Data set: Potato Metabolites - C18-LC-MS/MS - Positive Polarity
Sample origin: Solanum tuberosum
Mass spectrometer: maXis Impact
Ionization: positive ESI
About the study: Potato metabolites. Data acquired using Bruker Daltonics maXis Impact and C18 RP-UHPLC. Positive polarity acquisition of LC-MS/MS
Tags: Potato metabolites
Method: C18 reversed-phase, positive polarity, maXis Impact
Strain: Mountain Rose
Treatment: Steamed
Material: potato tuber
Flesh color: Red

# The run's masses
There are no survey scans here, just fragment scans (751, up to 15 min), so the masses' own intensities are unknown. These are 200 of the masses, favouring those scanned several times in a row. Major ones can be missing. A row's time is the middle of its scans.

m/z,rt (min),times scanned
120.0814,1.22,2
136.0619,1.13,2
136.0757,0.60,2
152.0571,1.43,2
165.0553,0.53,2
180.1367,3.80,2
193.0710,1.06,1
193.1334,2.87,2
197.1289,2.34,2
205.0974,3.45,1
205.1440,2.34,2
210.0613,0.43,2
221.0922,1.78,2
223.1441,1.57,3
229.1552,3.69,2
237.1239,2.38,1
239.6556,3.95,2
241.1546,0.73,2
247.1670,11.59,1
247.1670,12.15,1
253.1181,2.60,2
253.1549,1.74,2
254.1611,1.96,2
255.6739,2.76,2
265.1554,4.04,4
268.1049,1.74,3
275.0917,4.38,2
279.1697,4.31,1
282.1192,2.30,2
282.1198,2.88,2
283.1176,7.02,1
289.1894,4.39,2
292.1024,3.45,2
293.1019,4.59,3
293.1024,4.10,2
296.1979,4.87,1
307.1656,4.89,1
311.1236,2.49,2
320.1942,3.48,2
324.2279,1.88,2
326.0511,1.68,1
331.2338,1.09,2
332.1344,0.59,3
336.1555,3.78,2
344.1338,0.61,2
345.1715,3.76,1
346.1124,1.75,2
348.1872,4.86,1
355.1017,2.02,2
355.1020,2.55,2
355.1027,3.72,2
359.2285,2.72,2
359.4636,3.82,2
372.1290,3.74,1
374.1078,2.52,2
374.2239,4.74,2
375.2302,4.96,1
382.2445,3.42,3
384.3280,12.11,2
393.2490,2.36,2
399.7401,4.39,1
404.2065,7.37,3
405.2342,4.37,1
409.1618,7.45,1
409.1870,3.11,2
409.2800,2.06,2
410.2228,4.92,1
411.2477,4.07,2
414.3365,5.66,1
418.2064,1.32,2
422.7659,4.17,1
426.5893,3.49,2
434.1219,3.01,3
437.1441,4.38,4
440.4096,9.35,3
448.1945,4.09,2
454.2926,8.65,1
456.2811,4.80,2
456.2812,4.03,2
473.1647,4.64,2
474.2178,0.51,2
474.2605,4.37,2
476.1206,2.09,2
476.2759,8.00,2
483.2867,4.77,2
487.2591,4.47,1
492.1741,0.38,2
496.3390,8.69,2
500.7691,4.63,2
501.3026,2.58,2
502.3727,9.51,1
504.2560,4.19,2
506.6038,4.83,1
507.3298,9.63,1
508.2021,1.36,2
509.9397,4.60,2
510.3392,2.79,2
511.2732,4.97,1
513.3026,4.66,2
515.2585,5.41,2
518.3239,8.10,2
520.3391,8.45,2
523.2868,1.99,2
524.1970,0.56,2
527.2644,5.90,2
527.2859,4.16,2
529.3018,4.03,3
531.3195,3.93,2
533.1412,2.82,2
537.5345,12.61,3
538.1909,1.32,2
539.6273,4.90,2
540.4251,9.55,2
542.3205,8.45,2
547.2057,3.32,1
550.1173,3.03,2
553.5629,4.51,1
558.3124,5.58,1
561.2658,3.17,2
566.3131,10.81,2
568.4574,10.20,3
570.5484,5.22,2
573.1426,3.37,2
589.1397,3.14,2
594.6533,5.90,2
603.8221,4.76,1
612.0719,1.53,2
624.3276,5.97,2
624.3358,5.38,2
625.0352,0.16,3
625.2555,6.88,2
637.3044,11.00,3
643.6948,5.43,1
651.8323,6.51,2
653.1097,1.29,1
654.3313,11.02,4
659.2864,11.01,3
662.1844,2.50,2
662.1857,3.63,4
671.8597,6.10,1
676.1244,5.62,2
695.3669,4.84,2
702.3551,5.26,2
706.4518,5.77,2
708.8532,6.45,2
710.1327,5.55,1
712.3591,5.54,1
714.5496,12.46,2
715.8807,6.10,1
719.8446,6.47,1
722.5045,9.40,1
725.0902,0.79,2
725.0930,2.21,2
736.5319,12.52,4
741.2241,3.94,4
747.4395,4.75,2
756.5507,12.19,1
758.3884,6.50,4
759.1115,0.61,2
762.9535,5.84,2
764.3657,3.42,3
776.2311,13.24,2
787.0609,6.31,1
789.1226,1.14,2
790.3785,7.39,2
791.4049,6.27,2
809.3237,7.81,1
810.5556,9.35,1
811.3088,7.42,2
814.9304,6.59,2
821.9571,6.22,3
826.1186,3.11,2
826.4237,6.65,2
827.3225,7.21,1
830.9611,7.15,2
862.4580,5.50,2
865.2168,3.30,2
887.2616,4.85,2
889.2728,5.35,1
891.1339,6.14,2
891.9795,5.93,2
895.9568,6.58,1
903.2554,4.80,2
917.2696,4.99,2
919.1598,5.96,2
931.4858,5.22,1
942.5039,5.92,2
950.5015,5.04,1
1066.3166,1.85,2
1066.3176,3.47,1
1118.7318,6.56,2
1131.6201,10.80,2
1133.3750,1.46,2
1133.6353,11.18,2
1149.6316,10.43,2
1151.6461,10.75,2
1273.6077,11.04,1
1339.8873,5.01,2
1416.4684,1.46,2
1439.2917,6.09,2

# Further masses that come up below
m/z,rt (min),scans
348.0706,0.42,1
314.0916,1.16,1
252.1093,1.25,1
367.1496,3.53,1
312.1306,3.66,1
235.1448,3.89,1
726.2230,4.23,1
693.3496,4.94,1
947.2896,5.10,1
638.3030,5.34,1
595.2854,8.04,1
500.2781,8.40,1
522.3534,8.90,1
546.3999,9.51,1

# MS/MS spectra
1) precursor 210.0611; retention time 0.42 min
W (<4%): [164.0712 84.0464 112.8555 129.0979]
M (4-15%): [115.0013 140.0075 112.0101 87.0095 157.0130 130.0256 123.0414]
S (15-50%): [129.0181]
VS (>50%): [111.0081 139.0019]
[M+NH4]+ of C6H8O7, probably Citric acid, O=C(O)CC(O)(CC(=O)O)C(=O)O. Likely class: Carboxylic acids and derivatives.
Peaks: m/z 111.0081 C5H3O3+; m/z 129.0181 C5H5O4+; m/z 157.0130 C6H5O5+
Possible structures for C6H8O7 [M+NH4]+ (probability): Citric acid, O=C(O)CC(O)(CC(=O)O)C(=O)O, p=0.78; other, p=0.22

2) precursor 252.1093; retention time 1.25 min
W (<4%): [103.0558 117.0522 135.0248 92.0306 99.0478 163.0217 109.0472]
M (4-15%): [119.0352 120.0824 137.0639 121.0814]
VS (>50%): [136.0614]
Tentatively Deoxyadenosine, Nc1ncnc2c1ncn2C1CC(O)C(CO)O1 (C10H13N5O3, [M+H]+). A better scan would help confirm this.
Peaks: m/z 119.0352 C5H3N4+; m/z 136.0614 C5H6N5+
Possible structures for C10H13N5O3 [M+H]+ (probability): Deoxyadenosine, Nc1ncnc2c1ncn2C1CC(O)C(CO)O1, p=0.55; 5'-deoxyadenosine, CC1OC(n2cnc3c(N)ncnc32)C(O)C1O, p=0.04; cordycepin, Nc1ncnc2c1ncn2C1OC(CO)CC1O, p=0.03; other, p=0.38

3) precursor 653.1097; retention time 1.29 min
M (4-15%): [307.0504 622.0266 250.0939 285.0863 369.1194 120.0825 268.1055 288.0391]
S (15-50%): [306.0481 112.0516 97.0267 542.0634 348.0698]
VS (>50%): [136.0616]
[M+H]+ of C19H26N8O14P2; a weak lead is Nc1ccn(C2OC(COP(=O)(O)OC3C(COP(=O)(O)O)OC(n4cnc5c(N)ncnc54)C3O)C(O)C2O)c(=O)n1 or something close to it. Likely class: Pyrimidine nucleotides.
Peaks: m/z 136.0616 C5H6N5+

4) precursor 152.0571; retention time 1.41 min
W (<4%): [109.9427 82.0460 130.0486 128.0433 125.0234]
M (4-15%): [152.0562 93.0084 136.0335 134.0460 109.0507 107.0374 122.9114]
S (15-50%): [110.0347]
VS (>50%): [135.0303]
C5H5N5O, seen as [M+H]+. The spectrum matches guanine, n1c[nH]c2c(=O)nc(N)[nH]c12 (MSI level 2). (Organoheterocyclic compounds > Imidazopyrimidines).
Peaks: m/z 109.0507 C4H5N4+; m/z 110.0347 C4H4N3O+; m/z 134.0460 C5H4N5+; m/z 135.0303 C5H3N4O+; m/z 152.0562 C5H6N5O+ precursor

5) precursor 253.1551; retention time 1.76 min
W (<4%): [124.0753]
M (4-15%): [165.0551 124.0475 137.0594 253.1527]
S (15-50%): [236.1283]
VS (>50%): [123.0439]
[M+H]+ of C13H20N2O3, probably N-(4-aminobutyl)-3-(3,4-dihydroxyphenyl)propanimidic acid, NCCCCNC(=O)CCc1ccc(O)c(O)c1. Likely class: Phenols.
Peaks: m/z 123.0439 C7H7O2+ (piece *Cc1ccc(O)c(O)c1); m/z 137.0594 C8H9O2+ (piece *CCc1ccc(O)c(O)c1); m/z 165.0551 C9H9O3+ (piece *C(=O)CCc1ccc(O)c(O)c1); m/z 236.1283 C13H18NO3+; m/z 253.1527 C13H21N2O3+ precursor
Possible structures for C13H20N2O3 [M+H]+ (probability): N-(4-aminobutyl)-3-(3,4-dihydroxyphenyl)propanimidic acid, NCCCCNC(=O)CCc1ccc(O)c(O)c1, p=0.73; other, p=0.27

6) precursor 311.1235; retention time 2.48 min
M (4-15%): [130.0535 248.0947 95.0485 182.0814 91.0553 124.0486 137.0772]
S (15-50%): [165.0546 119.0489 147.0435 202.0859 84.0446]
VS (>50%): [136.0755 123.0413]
[M+H]+ of C14H18N2O6, probably Glutamyltyrosine, NC(CCC(=O)NC(Cc1ccc(O)cc1)C(=O)O)C(=O)O. Likely class: Carboxylic acids and derivatives.
Peaks: m/z 84.0446 C4H6NO+; m/z 91.0553 C7H7+ benzyl/tropylium; m/z 95.0485 C6H7O+ (piece *c1ccc(O)cc1); m/z 119.0489 C8H7O+; m/z 130.0535 C8H6N2+•; m/z 136.0755 C8H10NO+ tyrosine immonium; m/z 147.0435 C9H7O2+; m/z 165.0546 C9H9O3+ (piece *C(Cc1ccc(O)cc1)C(=O)O); m/z 182.0814 C9H12NO3+ (piece *NC(Cc1ccc(O)cc1)C(=O)O); m/z 202.0859 C12H12NO2+
Possible structures for C14H18N2O6 [M+H]+ (probability): Glutamyltyrosine, NC(CCC(=O)NC(Cc1ccc(O)cc1)C(=O)O)C(=O)O, p=0.85; other, p=0.15

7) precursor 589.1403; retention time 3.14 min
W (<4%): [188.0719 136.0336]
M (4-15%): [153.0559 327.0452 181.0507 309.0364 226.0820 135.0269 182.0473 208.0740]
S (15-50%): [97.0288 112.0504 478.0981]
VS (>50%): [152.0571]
[M+H]+ of C19H25N8O12P; a weak lead is Nc1ccn(C2OC(COP(=O)(O)OC3C(CO)OC(n4cnc5c(=O)[nH]c(N)nc54)C3O)C(O)C2O)c(=O)n1 or something close to it.
Peaks: m/z 97.0288 C5H5O2+; m/z 112.0504 C4H6N3O+; m/z 152.0571 C5H6N5O+
Possible structures for C19H25N8O12P [M+H]+ (probability): Nc1ccn(C2OC(COP(=O)(O)OC3C(CO)OC(n4cnc5c(=O)[nH]c(N)nc54)C3O)C(O)C2O)c(=O)n1, p=0.14; N=c1ccn(C2OC(CO)C(O)C2OP(=O)(O)OCC2OC(n3cnc4c(O)nc(=N)[nH]c43)C(O)C2O)c(O)n1, p=0.12; Nc1ccn(C2OC(CO)C(OP(=O)(O)OCC3OC(n4cnc5c(=O)[nH]c(N)nc54)C(O)C3O)C2O)c(=O)n1, p=0.06; other, p=0.68

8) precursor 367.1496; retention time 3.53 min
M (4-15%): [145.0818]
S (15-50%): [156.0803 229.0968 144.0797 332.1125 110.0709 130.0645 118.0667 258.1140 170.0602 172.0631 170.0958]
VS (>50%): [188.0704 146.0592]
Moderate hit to 1-beta-D-Glucopyranosyl-L-tryptophan, OC1C(CO)OC(n2cc(CC(N)C(=O)O)c3ccccc32)C(O)C1O; C17H22N2O7 as [M+H]+. The formula is firmer than the structure.
Peaks: m/z 130.0645 C9H8N+; m/z 144.0797 C10H10N+; m/z 146.0592 C9H8NO+; m/z 156.0803 C11H10N+; m/z 170.0602 C11H8NO+; m/z 170.0958 C12H12N+; m/z 172.0631 C10H8N2O+•; m/z 188.0704 C11H10NO2+; m/z 229.0968 C13H13N2O2+; m/z 258.1140 C15H16NO3+; m/z 332.1125 C17H18NO6+

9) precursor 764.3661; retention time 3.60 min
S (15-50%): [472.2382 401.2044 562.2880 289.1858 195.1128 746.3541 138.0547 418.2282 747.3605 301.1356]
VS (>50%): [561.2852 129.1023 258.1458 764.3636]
[M+H]+ of C31H53N7O15; a weak lead is CC(=O)NC1C(O)OC(CO)C(O)C1OC(C)C(=O)NC(C)C(=O)NC(CCC(=O)NC(CCCCN)C(=O)NC(C)C(=O)NC(C)C(=O)O)C(=O)O or something close to it. Likely class: Polypeptides.
Peaks: m/z 138.0547 C7H8NO2+; m/z 195.1128 C10H15N2O2+; m/z 746.3541 C31H52N7O14+; m/z 747.3605 C31H53N7O14+•; m/z 764.3636 C31H54N7O15+ precursor

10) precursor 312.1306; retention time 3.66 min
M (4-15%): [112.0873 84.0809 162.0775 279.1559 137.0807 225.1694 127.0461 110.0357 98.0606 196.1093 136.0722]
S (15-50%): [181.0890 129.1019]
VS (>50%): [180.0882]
Likely N2,N2-Dimethylguanosine, CN(C)c1nc2c(ncn2C2OC(CO)C(O)C2O)c(=O)[nH]1 or a close isomer (C12H17N5O5, [M+H]+).
Peaks: m/z 84.0809 C5H10N+; m/z 98.0606 C5H8NO+; m/z 110.0357 C4H4N3O+; m/z 112.0873 C5H10N3+; m/z 136.0722 C3H10N3O3+; m/z 137.0807 C5H13O4+; m/z 162.0775 C7H8N5+; m/z 180.0882 C7H10N5O+
Possible structures for C12H17N5O5 [M+H]+ (probability): N2,N2-Dimethylguanosine, CN(C)c1nc2c(ncn2C2OC(CO)C(O)C2O)c(=O)[nH]1, p=0.48; CN(C)c1ncnc2c1ncn2OC1OC(CO)C(O)C1O, p=0.05; OCCNc1ncnc2c1ncn2C1OC(CO)C(O)C1O, p=0.03; other, p=0.44

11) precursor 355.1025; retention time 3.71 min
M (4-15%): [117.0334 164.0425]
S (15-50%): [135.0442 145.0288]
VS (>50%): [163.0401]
[M+H]+ of Chlorogenic Acid (C16H18O9); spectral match. O=C(C=Cc1ccc(O)c(O)c1)OC1CC(O)(C(=O)O)CC(O)C1O Could also be Cryptochlorogenic acid (O=C(C=Cc1ccc(O)c(O)c1)OC1C(O)CC(O)(C(=O)O)CC1O).
Peaks: m/z 117.0334 C8H5O+; m/z 135.0442 C8H7O2+; m/z 145.0288 C9H5O2+; m/z 163.0401 C9H7O3+

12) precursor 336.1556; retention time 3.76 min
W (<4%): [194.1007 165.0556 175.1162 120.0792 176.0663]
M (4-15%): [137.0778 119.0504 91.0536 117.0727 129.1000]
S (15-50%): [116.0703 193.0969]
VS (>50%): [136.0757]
[M+H]+ of C16H21N3O5; a weak lead is Gly-Tyr-Pro, NCC(=O)NC(Cc1ccc(O)cc1)C(=O)N1CCCC1C(=O)O or something close to it. Likely class: Carboxylic acids and derivatives.
Peaks: m/z 91.0536 C7H7+; m/z 116.0703 C5H10NO2+; m/z 136.0757 C8H10NO+; m/z 193.0969 C10H13N2O2+
Possible structures for C16H21N3O5 [M+H]+ (probability): Gly-Tyr-Pro, NCC(=O)NC(Cc1ccc(O)cc1)C(=O)N1CCCC1C(=O)O, p=0.43; Tyr-Gly-Pro, NC(Cc1ccc(O)cc1)C(=O)NCC(=O)N1CCCC1C(=O)O, p=0.05; other, p=0.52

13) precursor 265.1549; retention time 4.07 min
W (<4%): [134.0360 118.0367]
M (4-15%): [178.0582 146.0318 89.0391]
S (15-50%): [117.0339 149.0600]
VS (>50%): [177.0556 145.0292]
Neutral formula C14H20N2O3 ([M+H]+); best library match Feruloylputrescine, SMILES c1(C=CC(=O)NCCCCN)ccc(O)c(OC)c1. Compound class: Cinnamic acids and derivatives.
Peaks: m/z 89.0391 C7H5+; m/z 117.0339 C8H5O+; m/z 145.0292 C9H5O2+; m/z 149.0600 C9H9O2+ (piece *C=Cc1ccc(O)c(OC)c1); m/z 177.0556 C10H9O3+ feruloyl acylium

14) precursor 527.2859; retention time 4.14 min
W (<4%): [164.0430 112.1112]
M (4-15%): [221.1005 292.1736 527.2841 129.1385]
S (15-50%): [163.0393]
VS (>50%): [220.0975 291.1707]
Tentatively O=C(C=Cc1ccc(O)c(O)c1)NCCCNCCCCNCCCNC(=O)C=Cc1ccc(O)c(O)c1 (C28H38N4O6, [M+H]+). Likely class: Cinnamic acids and derivatives.
Peaks: m/z 129.1385 C7H17N2+; m/z 163.0393 C9H7O3+; m/z 220.0975 C12H14NO3+; m/z 291.1707 C16H23N2O3+; m/z 527.2841 C28H39N4O6+ precursor
Possible structures for C28H38N4O6 [M+H]+ (probability): O=C(C=Cc1ccc(O)c(O)c1)NCCCNCCCCNCCCNC(=O)C=Cc1ccc(O)c(O)c1, p=0.64; NCCCNCCCCN(CCCNC(=O)C=Cc1ccc(O)c(O)c1)C(=O)C=Cc1ccc(O)c(O)c1, p=0.04; NCCCN(CCCCN(CCCN)C(=O)C=Cc1ccc(O)c(O)c1)C(=O)C=Cc1ccc(O)c(O)c1, p=0.04; other, p=0.28

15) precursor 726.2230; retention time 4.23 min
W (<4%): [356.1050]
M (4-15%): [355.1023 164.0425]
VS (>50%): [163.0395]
[2M+NH4]+ of C16H18O9; a weak lead is Chlorogenic Acid, O=C(C=Cc1ccc(O)c(O)c1)OC1CC(O)(C(=O)O)CC(O)C1O or something close to it. Another ion of the same compound would help confirm this.
Peaks: m/z 163.0395 C9H7O3+; m/z 355.1023 C16H19O9+

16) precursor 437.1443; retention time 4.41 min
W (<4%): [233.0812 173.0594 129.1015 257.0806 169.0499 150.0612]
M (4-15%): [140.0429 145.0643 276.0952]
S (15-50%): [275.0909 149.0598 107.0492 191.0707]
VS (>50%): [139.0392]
C21H24O10, [M+H]+, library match (level 2). SMILES Oc1ccc(C2Oc3cc(OC4OC(CO)C(O)C(O)C4O)cc(O)c3CC2O)cc1 A positional isomer or stereoisomer could give the same spectrum.
Peaks: m/z 107.0492 C7H7O+; m/z 139.0392 C7H7O3+; m/z 145.0643 C10H9O+; m/z 149.0598 C9H9O2+; m/z 169.0499 C8H9O4+; m/z 173.0594 C11H9O2+; m/z 191.0707 C11H11O3+; m/z 233.0812 C13H13O4+; m/z 257.0806 C15H13O4+; m/z 275.0909 C15H15O5+

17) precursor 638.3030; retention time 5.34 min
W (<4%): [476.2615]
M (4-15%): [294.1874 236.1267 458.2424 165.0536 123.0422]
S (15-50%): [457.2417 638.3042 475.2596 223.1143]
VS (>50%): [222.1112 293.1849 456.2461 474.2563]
Tentatively O=C(CCc1ccc(O)c(O)c1)NCCCCN(CCCNC(=O)CCc1ccc(O)c(O)c1)C(=O)CCc1ccc(O)c(O)c1 (C34H43N3O9, [M+H]+). Likely class: Phenols.
Peaks: m/z 222.1112 C12H16NO3+; m/z 236.1267 C13H18NO3+; m/z 293.1849 C16H25N2O3+; m/z 457.2417 C23H37O9+; m/z 474.2563 C32H32N3O+; m/z 638.3042 C34H44N3O9+ precursor
Possible structures for C34H43N3O9 [M+H]+ (probability): O=C(CCc1ccc(O)c(O)c1)NCCCCN(CCCNC(=O)CCc1ccc(O)c(O)c1)C(=O)CCc1ccc(O)c(O)c1, p=0.52; O=C(CCc1ccc(O)c(O)c1)NCCCNCCCCN(C(=O)CCc1ccc(O)c(O)c1)C(=O)CCc1ccc(O)c(O)c1 (in silico), p=0.03; other, p=0.45

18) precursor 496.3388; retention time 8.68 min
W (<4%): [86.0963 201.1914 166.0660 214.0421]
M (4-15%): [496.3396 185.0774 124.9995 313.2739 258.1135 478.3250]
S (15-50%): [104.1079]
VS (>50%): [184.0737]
Fragments are those of a lysophosphatidylcholine. Mass fits LPC 16:0, C24H50NO7P, as [M+H]+.
Peaks: m/z 104.1079 C5H14NO+; m/z 124.9995 C2H6O4P+; m/z 184.0737 C5H15NO4P+; m/z 313.2739 C19H37O3+; m/z 496.3396 C24H51NO7P+ precursor

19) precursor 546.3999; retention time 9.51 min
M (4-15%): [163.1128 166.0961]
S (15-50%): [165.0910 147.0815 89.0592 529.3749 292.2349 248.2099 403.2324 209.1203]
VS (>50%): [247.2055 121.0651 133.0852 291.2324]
[M+NH4]+ of C29H52O8; a weak lead is CCCCCCCCCc1ccc(OCCOCCOCCOCCOCCOCCOCCO)cc1 or something close to it. Likely class: Benzene and substituted derivatives.
Peaks: m/z 121.0651 C8H9O+; m/z 147.0815 C10H11O+; m/z 163.1128 C11H15O+; m/z 165.0910 C10H13O2+; m/z 209.1203 C15H15N+•; m/z 247.2055 C17H27O+; m/z 291.2324 C19H31O2+; m/z 403.2324 C20H35O8+; m/z 529.3749 C29H53O8+
Possible structures for C29H52O8 [M+NH4]+ (probability): CCCCCCCCCc1ccc(OCCOCCOCCOCCOCCOCCOCCO)cc1, p=0.21; CCCCCCC(C)(C)c1ccc(OCCOCCOCCOCCOCCOCCOCCO)cc1, p=0.18; other, p=0.61

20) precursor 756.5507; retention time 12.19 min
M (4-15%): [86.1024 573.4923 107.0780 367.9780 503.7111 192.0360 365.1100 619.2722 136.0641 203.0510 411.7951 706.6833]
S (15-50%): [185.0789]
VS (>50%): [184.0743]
phosphatidylcholine; PC 34:3; C42H78NO8P; [M+H]+. Sum composition; the individual chains are not resolved.
Peaks: m/z 184.0743 C5H15NO4P+

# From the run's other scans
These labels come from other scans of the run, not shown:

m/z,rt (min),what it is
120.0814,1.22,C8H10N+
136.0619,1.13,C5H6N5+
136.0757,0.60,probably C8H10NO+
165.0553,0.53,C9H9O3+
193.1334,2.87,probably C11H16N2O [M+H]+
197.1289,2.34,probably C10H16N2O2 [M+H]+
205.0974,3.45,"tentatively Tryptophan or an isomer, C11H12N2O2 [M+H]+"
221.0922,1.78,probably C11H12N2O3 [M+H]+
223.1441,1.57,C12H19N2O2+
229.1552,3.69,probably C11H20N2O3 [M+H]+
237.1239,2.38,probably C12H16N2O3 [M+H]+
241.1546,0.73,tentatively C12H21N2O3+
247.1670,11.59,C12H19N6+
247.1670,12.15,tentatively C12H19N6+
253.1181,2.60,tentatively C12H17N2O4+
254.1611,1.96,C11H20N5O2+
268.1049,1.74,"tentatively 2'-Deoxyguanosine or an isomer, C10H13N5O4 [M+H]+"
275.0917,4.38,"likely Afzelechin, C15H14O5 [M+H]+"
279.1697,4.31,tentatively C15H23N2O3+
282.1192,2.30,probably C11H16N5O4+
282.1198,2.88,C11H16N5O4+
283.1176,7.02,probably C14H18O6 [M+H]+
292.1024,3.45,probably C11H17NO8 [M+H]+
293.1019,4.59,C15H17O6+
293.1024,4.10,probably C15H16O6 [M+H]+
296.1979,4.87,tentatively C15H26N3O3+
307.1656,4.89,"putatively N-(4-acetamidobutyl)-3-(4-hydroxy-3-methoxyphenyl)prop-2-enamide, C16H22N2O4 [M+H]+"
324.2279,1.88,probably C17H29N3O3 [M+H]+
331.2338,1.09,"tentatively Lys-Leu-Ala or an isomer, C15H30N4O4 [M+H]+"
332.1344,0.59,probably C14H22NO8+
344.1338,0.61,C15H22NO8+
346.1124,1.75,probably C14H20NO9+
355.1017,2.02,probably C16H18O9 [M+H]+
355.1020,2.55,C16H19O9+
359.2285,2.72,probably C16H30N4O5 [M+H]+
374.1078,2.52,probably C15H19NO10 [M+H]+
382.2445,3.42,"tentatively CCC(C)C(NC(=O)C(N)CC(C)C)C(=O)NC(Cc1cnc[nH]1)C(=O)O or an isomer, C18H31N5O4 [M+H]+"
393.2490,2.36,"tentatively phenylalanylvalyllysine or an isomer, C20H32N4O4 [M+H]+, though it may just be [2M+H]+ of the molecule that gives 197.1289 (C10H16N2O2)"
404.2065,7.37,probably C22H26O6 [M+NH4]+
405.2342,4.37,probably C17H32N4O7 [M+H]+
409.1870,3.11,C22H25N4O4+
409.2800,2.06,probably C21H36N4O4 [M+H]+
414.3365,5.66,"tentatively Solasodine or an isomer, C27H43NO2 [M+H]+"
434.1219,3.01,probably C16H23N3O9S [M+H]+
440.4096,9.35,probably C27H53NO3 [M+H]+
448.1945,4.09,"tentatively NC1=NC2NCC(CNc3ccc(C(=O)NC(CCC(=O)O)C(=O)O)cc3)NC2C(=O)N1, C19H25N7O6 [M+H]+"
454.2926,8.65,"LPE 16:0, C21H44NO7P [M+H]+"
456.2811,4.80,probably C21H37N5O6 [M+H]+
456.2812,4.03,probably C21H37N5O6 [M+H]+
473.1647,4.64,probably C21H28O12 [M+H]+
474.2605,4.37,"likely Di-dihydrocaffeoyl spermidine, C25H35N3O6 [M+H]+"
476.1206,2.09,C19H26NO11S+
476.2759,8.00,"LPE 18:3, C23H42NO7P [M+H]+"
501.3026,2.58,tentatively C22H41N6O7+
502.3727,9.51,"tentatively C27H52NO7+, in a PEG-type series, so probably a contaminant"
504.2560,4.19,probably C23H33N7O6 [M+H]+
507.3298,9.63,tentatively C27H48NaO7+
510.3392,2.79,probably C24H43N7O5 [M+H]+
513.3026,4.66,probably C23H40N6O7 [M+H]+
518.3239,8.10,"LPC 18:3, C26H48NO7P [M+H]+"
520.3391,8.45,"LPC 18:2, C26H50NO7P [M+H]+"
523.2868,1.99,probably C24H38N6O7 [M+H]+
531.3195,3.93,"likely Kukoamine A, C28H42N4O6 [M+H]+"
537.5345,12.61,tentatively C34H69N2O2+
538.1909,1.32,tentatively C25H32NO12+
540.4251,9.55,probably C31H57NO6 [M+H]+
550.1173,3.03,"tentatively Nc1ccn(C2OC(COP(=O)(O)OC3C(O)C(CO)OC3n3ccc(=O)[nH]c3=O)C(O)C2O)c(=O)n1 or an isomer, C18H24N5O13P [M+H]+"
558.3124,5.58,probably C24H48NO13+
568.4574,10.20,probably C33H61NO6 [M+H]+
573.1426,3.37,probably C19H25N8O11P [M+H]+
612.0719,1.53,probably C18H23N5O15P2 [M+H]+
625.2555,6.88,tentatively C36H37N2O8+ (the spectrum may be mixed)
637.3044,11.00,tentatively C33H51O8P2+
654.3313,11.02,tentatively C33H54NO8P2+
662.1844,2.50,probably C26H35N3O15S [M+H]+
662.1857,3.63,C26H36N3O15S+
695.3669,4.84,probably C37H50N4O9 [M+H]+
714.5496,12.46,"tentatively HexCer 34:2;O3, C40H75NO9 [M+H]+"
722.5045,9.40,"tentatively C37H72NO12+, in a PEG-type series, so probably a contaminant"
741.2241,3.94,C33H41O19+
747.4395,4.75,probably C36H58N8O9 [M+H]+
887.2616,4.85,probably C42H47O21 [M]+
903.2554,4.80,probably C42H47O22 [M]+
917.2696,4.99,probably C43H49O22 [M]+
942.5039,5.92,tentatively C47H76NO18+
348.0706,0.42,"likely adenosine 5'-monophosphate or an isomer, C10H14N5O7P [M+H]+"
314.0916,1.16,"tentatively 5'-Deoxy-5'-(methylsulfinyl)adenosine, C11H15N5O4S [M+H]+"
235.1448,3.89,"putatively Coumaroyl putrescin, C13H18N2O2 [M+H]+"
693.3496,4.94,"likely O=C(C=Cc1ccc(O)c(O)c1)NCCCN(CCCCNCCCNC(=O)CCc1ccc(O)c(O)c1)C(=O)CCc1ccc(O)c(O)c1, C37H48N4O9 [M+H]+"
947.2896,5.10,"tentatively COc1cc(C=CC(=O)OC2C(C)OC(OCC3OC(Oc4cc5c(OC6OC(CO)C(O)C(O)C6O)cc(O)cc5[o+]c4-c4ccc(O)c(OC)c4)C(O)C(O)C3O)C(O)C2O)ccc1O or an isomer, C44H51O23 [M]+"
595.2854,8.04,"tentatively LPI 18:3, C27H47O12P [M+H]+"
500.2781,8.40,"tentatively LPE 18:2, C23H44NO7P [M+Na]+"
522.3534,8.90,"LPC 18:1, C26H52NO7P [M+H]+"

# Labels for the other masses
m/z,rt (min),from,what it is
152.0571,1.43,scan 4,"putatively guanine, C5H5N5O [M+H]+"
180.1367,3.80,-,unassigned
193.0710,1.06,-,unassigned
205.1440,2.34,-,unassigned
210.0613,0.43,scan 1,"likely Citric acid, C6H8O7 [M+NH4]+"
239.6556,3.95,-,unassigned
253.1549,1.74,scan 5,"likely N-(4-aminobutyl)-3-(3,4-dihydroxyphenyl)propanimidic acid, C13H20N2O3 [M+H]+"
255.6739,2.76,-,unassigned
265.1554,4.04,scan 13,"putatively Feruloylputrescine, C14H20N2O3 [M+H]+"
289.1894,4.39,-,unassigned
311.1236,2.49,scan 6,"likely Glutamyltyrosine, C14H18N2O6 [M+H]+"
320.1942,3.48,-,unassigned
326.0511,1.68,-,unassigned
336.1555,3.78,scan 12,"tentatively Gly-Tyr-Pro or an isomer, C16H21N3O5 [M+H]+"
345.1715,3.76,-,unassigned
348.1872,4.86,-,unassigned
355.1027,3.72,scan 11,"putatively Chlorogenic Acid or an isomer, C16H18O9 [M+H]+"
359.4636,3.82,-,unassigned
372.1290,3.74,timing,probably [M+NH4]+ of the molecule that gives 355.1027 (putatively Chlorogenic Acid or an isomer)
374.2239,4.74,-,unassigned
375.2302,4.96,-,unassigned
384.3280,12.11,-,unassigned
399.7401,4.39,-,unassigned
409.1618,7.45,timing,probably [M+Na]+ of the molecule that gives 404.2065 (C22H26O6)
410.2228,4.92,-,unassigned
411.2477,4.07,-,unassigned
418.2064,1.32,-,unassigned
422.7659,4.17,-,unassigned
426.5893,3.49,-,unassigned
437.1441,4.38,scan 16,"putatively OCC1OC(Oc2cc(O)c3c(c2)OC(c2ccc(O)cc2)C(O)C3)C(O)C(O)C1O or an isomer, C21H24O10 [M+H]+"
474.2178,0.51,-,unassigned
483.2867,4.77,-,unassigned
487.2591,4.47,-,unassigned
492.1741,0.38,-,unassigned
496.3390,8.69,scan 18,"LPC 16:0, C24H50NO7P [M+H]+"
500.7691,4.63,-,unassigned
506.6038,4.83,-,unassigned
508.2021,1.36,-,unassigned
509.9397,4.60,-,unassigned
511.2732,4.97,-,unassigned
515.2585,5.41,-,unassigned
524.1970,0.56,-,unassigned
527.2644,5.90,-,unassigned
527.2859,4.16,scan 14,"tentatively O=C(C=Cc1ccc(O)c(O)c1)NCCCNCCCCNCCCNC(=O)C=Cc1ccc(O)c(O)c1, C28H38N4O6 [M+H]+"
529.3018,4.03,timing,probably [2M+H]+ of the molecule that gives 265.1554 (putatively Feruloylputrescine)
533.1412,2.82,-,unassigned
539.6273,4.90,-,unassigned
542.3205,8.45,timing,probably [M+Na]+ of the molecule that gives 520.3391 (LPC 18:2)
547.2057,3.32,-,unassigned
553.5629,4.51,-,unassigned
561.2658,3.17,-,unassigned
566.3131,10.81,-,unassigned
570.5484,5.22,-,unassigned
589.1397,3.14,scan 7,"tentatively Nc1ccn(C2OC(COP(=O)(O)OC3C(CO)OC(n4cnc5c(=O)[nH]c(N)nc54)C3O)C(O)C2O)c(=O)n1 or an isomer, C19H25N8O12P [M+H]+"
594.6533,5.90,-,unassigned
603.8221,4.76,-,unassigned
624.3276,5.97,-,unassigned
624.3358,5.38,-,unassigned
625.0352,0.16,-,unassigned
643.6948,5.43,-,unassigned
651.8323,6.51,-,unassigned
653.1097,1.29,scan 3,"tentatively Nc1ccn(C2OC(COP(=O)(O)OC3C(COP(=O)(O)O)OC(n4cnc5c(N)ncnc54)C3O)C(O)C2O)c(=O)n1 or an isomer, C19H26N8O14P2 [M+H]+"
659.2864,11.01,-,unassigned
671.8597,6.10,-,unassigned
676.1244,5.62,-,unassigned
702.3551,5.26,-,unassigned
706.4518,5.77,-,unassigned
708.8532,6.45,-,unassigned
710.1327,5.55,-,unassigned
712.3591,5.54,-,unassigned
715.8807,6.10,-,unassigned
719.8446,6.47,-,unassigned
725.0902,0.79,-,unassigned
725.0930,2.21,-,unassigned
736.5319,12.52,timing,probably [M+Na]+ of the molecule that gives 714.5496 (tentatively HexCer 34:2;O3)
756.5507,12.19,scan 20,"PC 34:3, C42H78NO8P [M+H]+"
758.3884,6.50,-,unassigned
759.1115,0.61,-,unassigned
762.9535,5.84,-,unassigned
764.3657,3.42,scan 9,"tentatively CC(=O)NC1C(O)OC(CO)C(O)C1OC(C)C(=O)NC(C)C(=O)NC(CCC(=O)NC(CCCCN)C(=O)NC(C)C(=O)NC(C)C(=O)O)C(=O)O or an isomer, C31H53N7O15 [M+H]+"
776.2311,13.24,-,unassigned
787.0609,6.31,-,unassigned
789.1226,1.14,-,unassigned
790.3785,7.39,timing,probably [2M+NH4]+ of the molecule that gives 404.2065 (C22H26O6)
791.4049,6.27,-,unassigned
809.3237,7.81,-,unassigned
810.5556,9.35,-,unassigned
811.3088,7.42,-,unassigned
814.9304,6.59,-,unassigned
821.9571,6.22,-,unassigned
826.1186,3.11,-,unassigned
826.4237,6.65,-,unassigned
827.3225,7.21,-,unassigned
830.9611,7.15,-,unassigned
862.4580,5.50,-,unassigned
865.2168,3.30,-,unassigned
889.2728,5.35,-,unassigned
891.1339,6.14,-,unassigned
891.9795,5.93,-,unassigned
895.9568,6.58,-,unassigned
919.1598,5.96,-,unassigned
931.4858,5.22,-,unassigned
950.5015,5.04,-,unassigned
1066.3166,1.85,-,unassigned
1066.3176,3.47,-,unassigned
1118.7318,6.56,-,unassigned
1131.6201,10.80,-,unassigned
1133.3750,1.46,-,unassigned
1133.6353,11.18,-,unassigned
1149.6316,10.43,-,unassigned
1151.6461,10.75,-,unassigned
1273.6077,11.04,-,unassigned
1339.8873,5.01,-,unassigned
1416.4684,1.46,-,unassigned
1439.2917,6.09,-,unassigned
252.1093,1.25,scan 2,"tentatively Deoxyadenosine, C10H13N5O3 [M+H]+"
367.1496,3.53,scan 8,"tentatively 1-beta-D-Glucopyranosyl-L-tryptophan or an isomer, C17H22N2O7 [M+H]+"
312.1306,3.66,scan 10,"likely N2,N2-Dimethylguanosine or an isomer, C12H17N5O5 [M+H]+"
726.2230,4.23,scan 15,"tentatively Chlorogenic Acid or an isomer, C16H18O9 [2M+NH4]+"
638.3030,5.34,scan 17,"tentatively O=C(CCc1ccc(O)c(O)c1)NCCCCN(CCCNC(=O)CCc1ccc(O)c(O)c1)C(=O)CCc1ccc(O)c(O)c1, C34H43N3O9 [M+H]+"
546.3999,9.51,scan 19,"tentatively CCCCCCCCCc1ccc(OCCOCCOCCOCCOCCOCCOCCO)cc1 or an isomer, C29H52O8 [M+NH4]+, usually a lab contaminant"

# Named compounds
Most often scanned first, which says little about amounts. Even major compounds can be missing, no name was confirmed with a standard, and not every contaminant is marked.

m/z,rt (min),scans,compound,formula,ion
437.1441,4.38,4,putatively OCC1OC(Oc2cc(O)c3c(c2)OC(c2ccc(O)cc2)C(O)C3)C(O)C(O)C1O or an isomer,C21H24O10,[M+H]+
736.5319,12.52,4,tentatively HexCer 34:2;O3,C40H75NO9,probably [M+Na]+
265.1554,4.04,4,putatively Feruloylputrescine,C14H20N2O3,[M+H]+
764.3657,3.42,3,tentatively CC(=O)NC1C(O)OC(CO)C(O)C1OC(C)C(=O)NC(C)C(=O)NC(CCC(=O)NC(CCCCN)C(=O)NC(C)C(=O)NC(C)C(=O)O)C(=O)O or an isomer,C31H53N7O15,[M+H]+
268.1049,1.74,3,tentatively 2'-Deoxyguanosine or an isomer,C10H13N5O4,[M+H]+
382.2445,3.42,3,tentatively CCC(C)C(NC(=O)C(N)CC(C)C)C(=O)NC(Cc1cnc[nH]1)C(=O)O or an isomer,C18H31N5O4,[M+H]+
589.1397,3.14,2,tentatively Nc1ccn(C2OC(COP(=O)(O)OC3C(CO)OC(n4cnc5c(=O)[nH]c(N)nc54)C3O)C(O)C2O)c(=O)n1 or an isomer,C19H25N8O12P,[M+H]+
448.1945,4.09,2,tentatively NC1=NC2NCC(CNc3ccc(C(=O)NC(CCC(=O)O)C(=O)O)cc3)NC2C(=O)N1,C19H25N7O6,[M+H]+
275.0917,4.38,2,likely Afzelechin,C15H14O5,[M+H]+
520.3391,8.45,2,LPC 18:2,C26H50NO7P,[M+H]+
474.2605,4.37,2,likely Di-dihydrocaffeoyl spermidine,C25H35N3O6,[M+H]+
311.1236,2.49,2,likely Glutamyltyrosine,C14H18N2O6,[M+H]+
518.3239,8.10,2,LPC 18:3,C26H48NO7P,[M+H]+
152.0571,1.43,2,putatively guanine,C5H5N5O,[M+H]+
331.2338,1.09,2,tentatively Lys-Leu-Ala or an isomer,C15H30N4O4,[M+H]+
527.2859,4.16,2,tentatively O=C(C=Cc1ccc(O)c(O)c1)NCCCNCCCCNCCCNC(=O)C=Cc1ccc(O)c(O)c1,C28H38N4O6,[M+H]+
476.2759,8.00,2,LPE 18:3,C23H42NO7P,[M+H]+
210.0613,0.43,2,likely Citric acid,C6H8O7,[M+NH4]+
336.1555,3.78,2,tentatively Gly-Tyr-Pro or an isomer,C16H21N3O5,[M+H]+
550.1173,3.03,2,tentatively Nc1ccn(C2OC(COP(=O)(O)OC3C(O)C(CO)OC3n3ccc(=O)[nH]c3=O)C(O)C2O)c(=O)n1 or an isomer,C18H24N5O13P,[M+H]+
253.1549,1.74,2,"likely N-(4-aminobutyl)-3-(3,4-dihydroxyphenyl)propanimidic acid",C13H20N2O3,[M+H]+
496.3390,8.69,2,LPC 16:0,C24H50NO7P,[M+H]+
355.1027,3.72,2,putatively Chlorogenic Acid or an isomer,C16H18O9,[M+H]+
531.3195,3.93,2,likely Kukoamine A,C28H42N4O6,[M+H]+
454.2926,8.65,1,LPE 16:0,C21H44NO7P,[M+H]+
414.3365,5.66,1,tentatively Solasodine or an isomer,C27H43NO2,[M+H]+
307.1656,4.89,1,putatively N-(4-acetamidobutyl)-3-(4-hydroxy-3-methoxyphenyl)prop-2-enamide,C16H22N2O4,[M+H]+
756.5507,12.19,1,PC 34:3,C42H78NO8P,[M+H]+
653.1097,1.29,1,tentatively Nc1ccn(C2OC(COP(=O)(O)OC3C(COP(=O)(O)O)OC(n4cnc5c(N)ncnc54)C3O)C(O)C2O)c(=O)n1 or an isomer,C19H26N8O14P2,[M+H]+
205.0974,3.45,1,tentatively Tryptophan or an isomer,C11H12N2O2,[M+H]+
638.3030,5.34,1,tentatively O=C(CCc1ccc(O)c(O)c1)NCCCCN(CCCNC(=O)CCc1ccc(O)c(O)c1)C(=O)CCc1ccc(O)c(O)c1,C34H43N3O9,[M+H]+
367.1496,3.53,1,tentatively 1-beta-D-Glucopyranosyl-L-tryptophan or an isomer,C17H22N2O7,[M+H]+
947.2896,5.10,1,tentatively COc1cc(C=CC(=O)OC2C(C)OC(OCC3OC(Oc4cc5c(OC6OC(CO)C(O)C(O)C6O)cc(O)cc5[o+]c4-c4ccc(O)c(OC)c4)C(O)C(O)C3O)C(O)C2O)ccc1O or an isomer,C44H51O23,[M]+
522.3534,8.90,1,LPC 18:1,C26H52NO7P,[M+H]+
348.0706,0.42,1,likely adenosine 5'-monophosphate or an isomer,C10H14N5O7P,[M+H]+
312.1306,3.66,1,"likely N2,N2-Dimethylguanosine or an isomer",C12H17N5O5,[M+H]+
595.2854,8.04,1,tentatively LPI 18:3,C27H47O12P,[M+H]+
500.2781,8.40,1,tentatively LPE 18:2,C23H44NO7P,[M+Na]+
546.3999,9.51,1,"tentatively CCCCCCCCCc1ccc(OCCOCCOCCOCCOCCOCCOCCO)cc1 or an isomer, usually a lab contaminant",C29H52O8,[M+NH4]+
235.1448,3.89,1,putatively Coumaroyl putrescin,C13H18N2O2,[M+H]+
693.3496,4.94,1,likely O=C(C=Cc1ccc(O)c(O)c1)NCCCN(CCCCNCCCNC(=O)CCc1ccc(O)c(O)c1)C(=O)CCc1ccc(O)c(O)c1,C37H48N4O9,[M+H]+
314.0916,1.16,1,tentatively 5'-Deoxy-5'-(methylsulfinyl)adenosine,C11H15N5O4S,[M+H]+
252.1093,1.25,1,tentatively Deoxyadenosine,C10H13N5O3,[M+H]+
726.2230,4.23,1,tentatively Chlorogenic Acid or an isomer,C16H18O9,[2M+NH4]+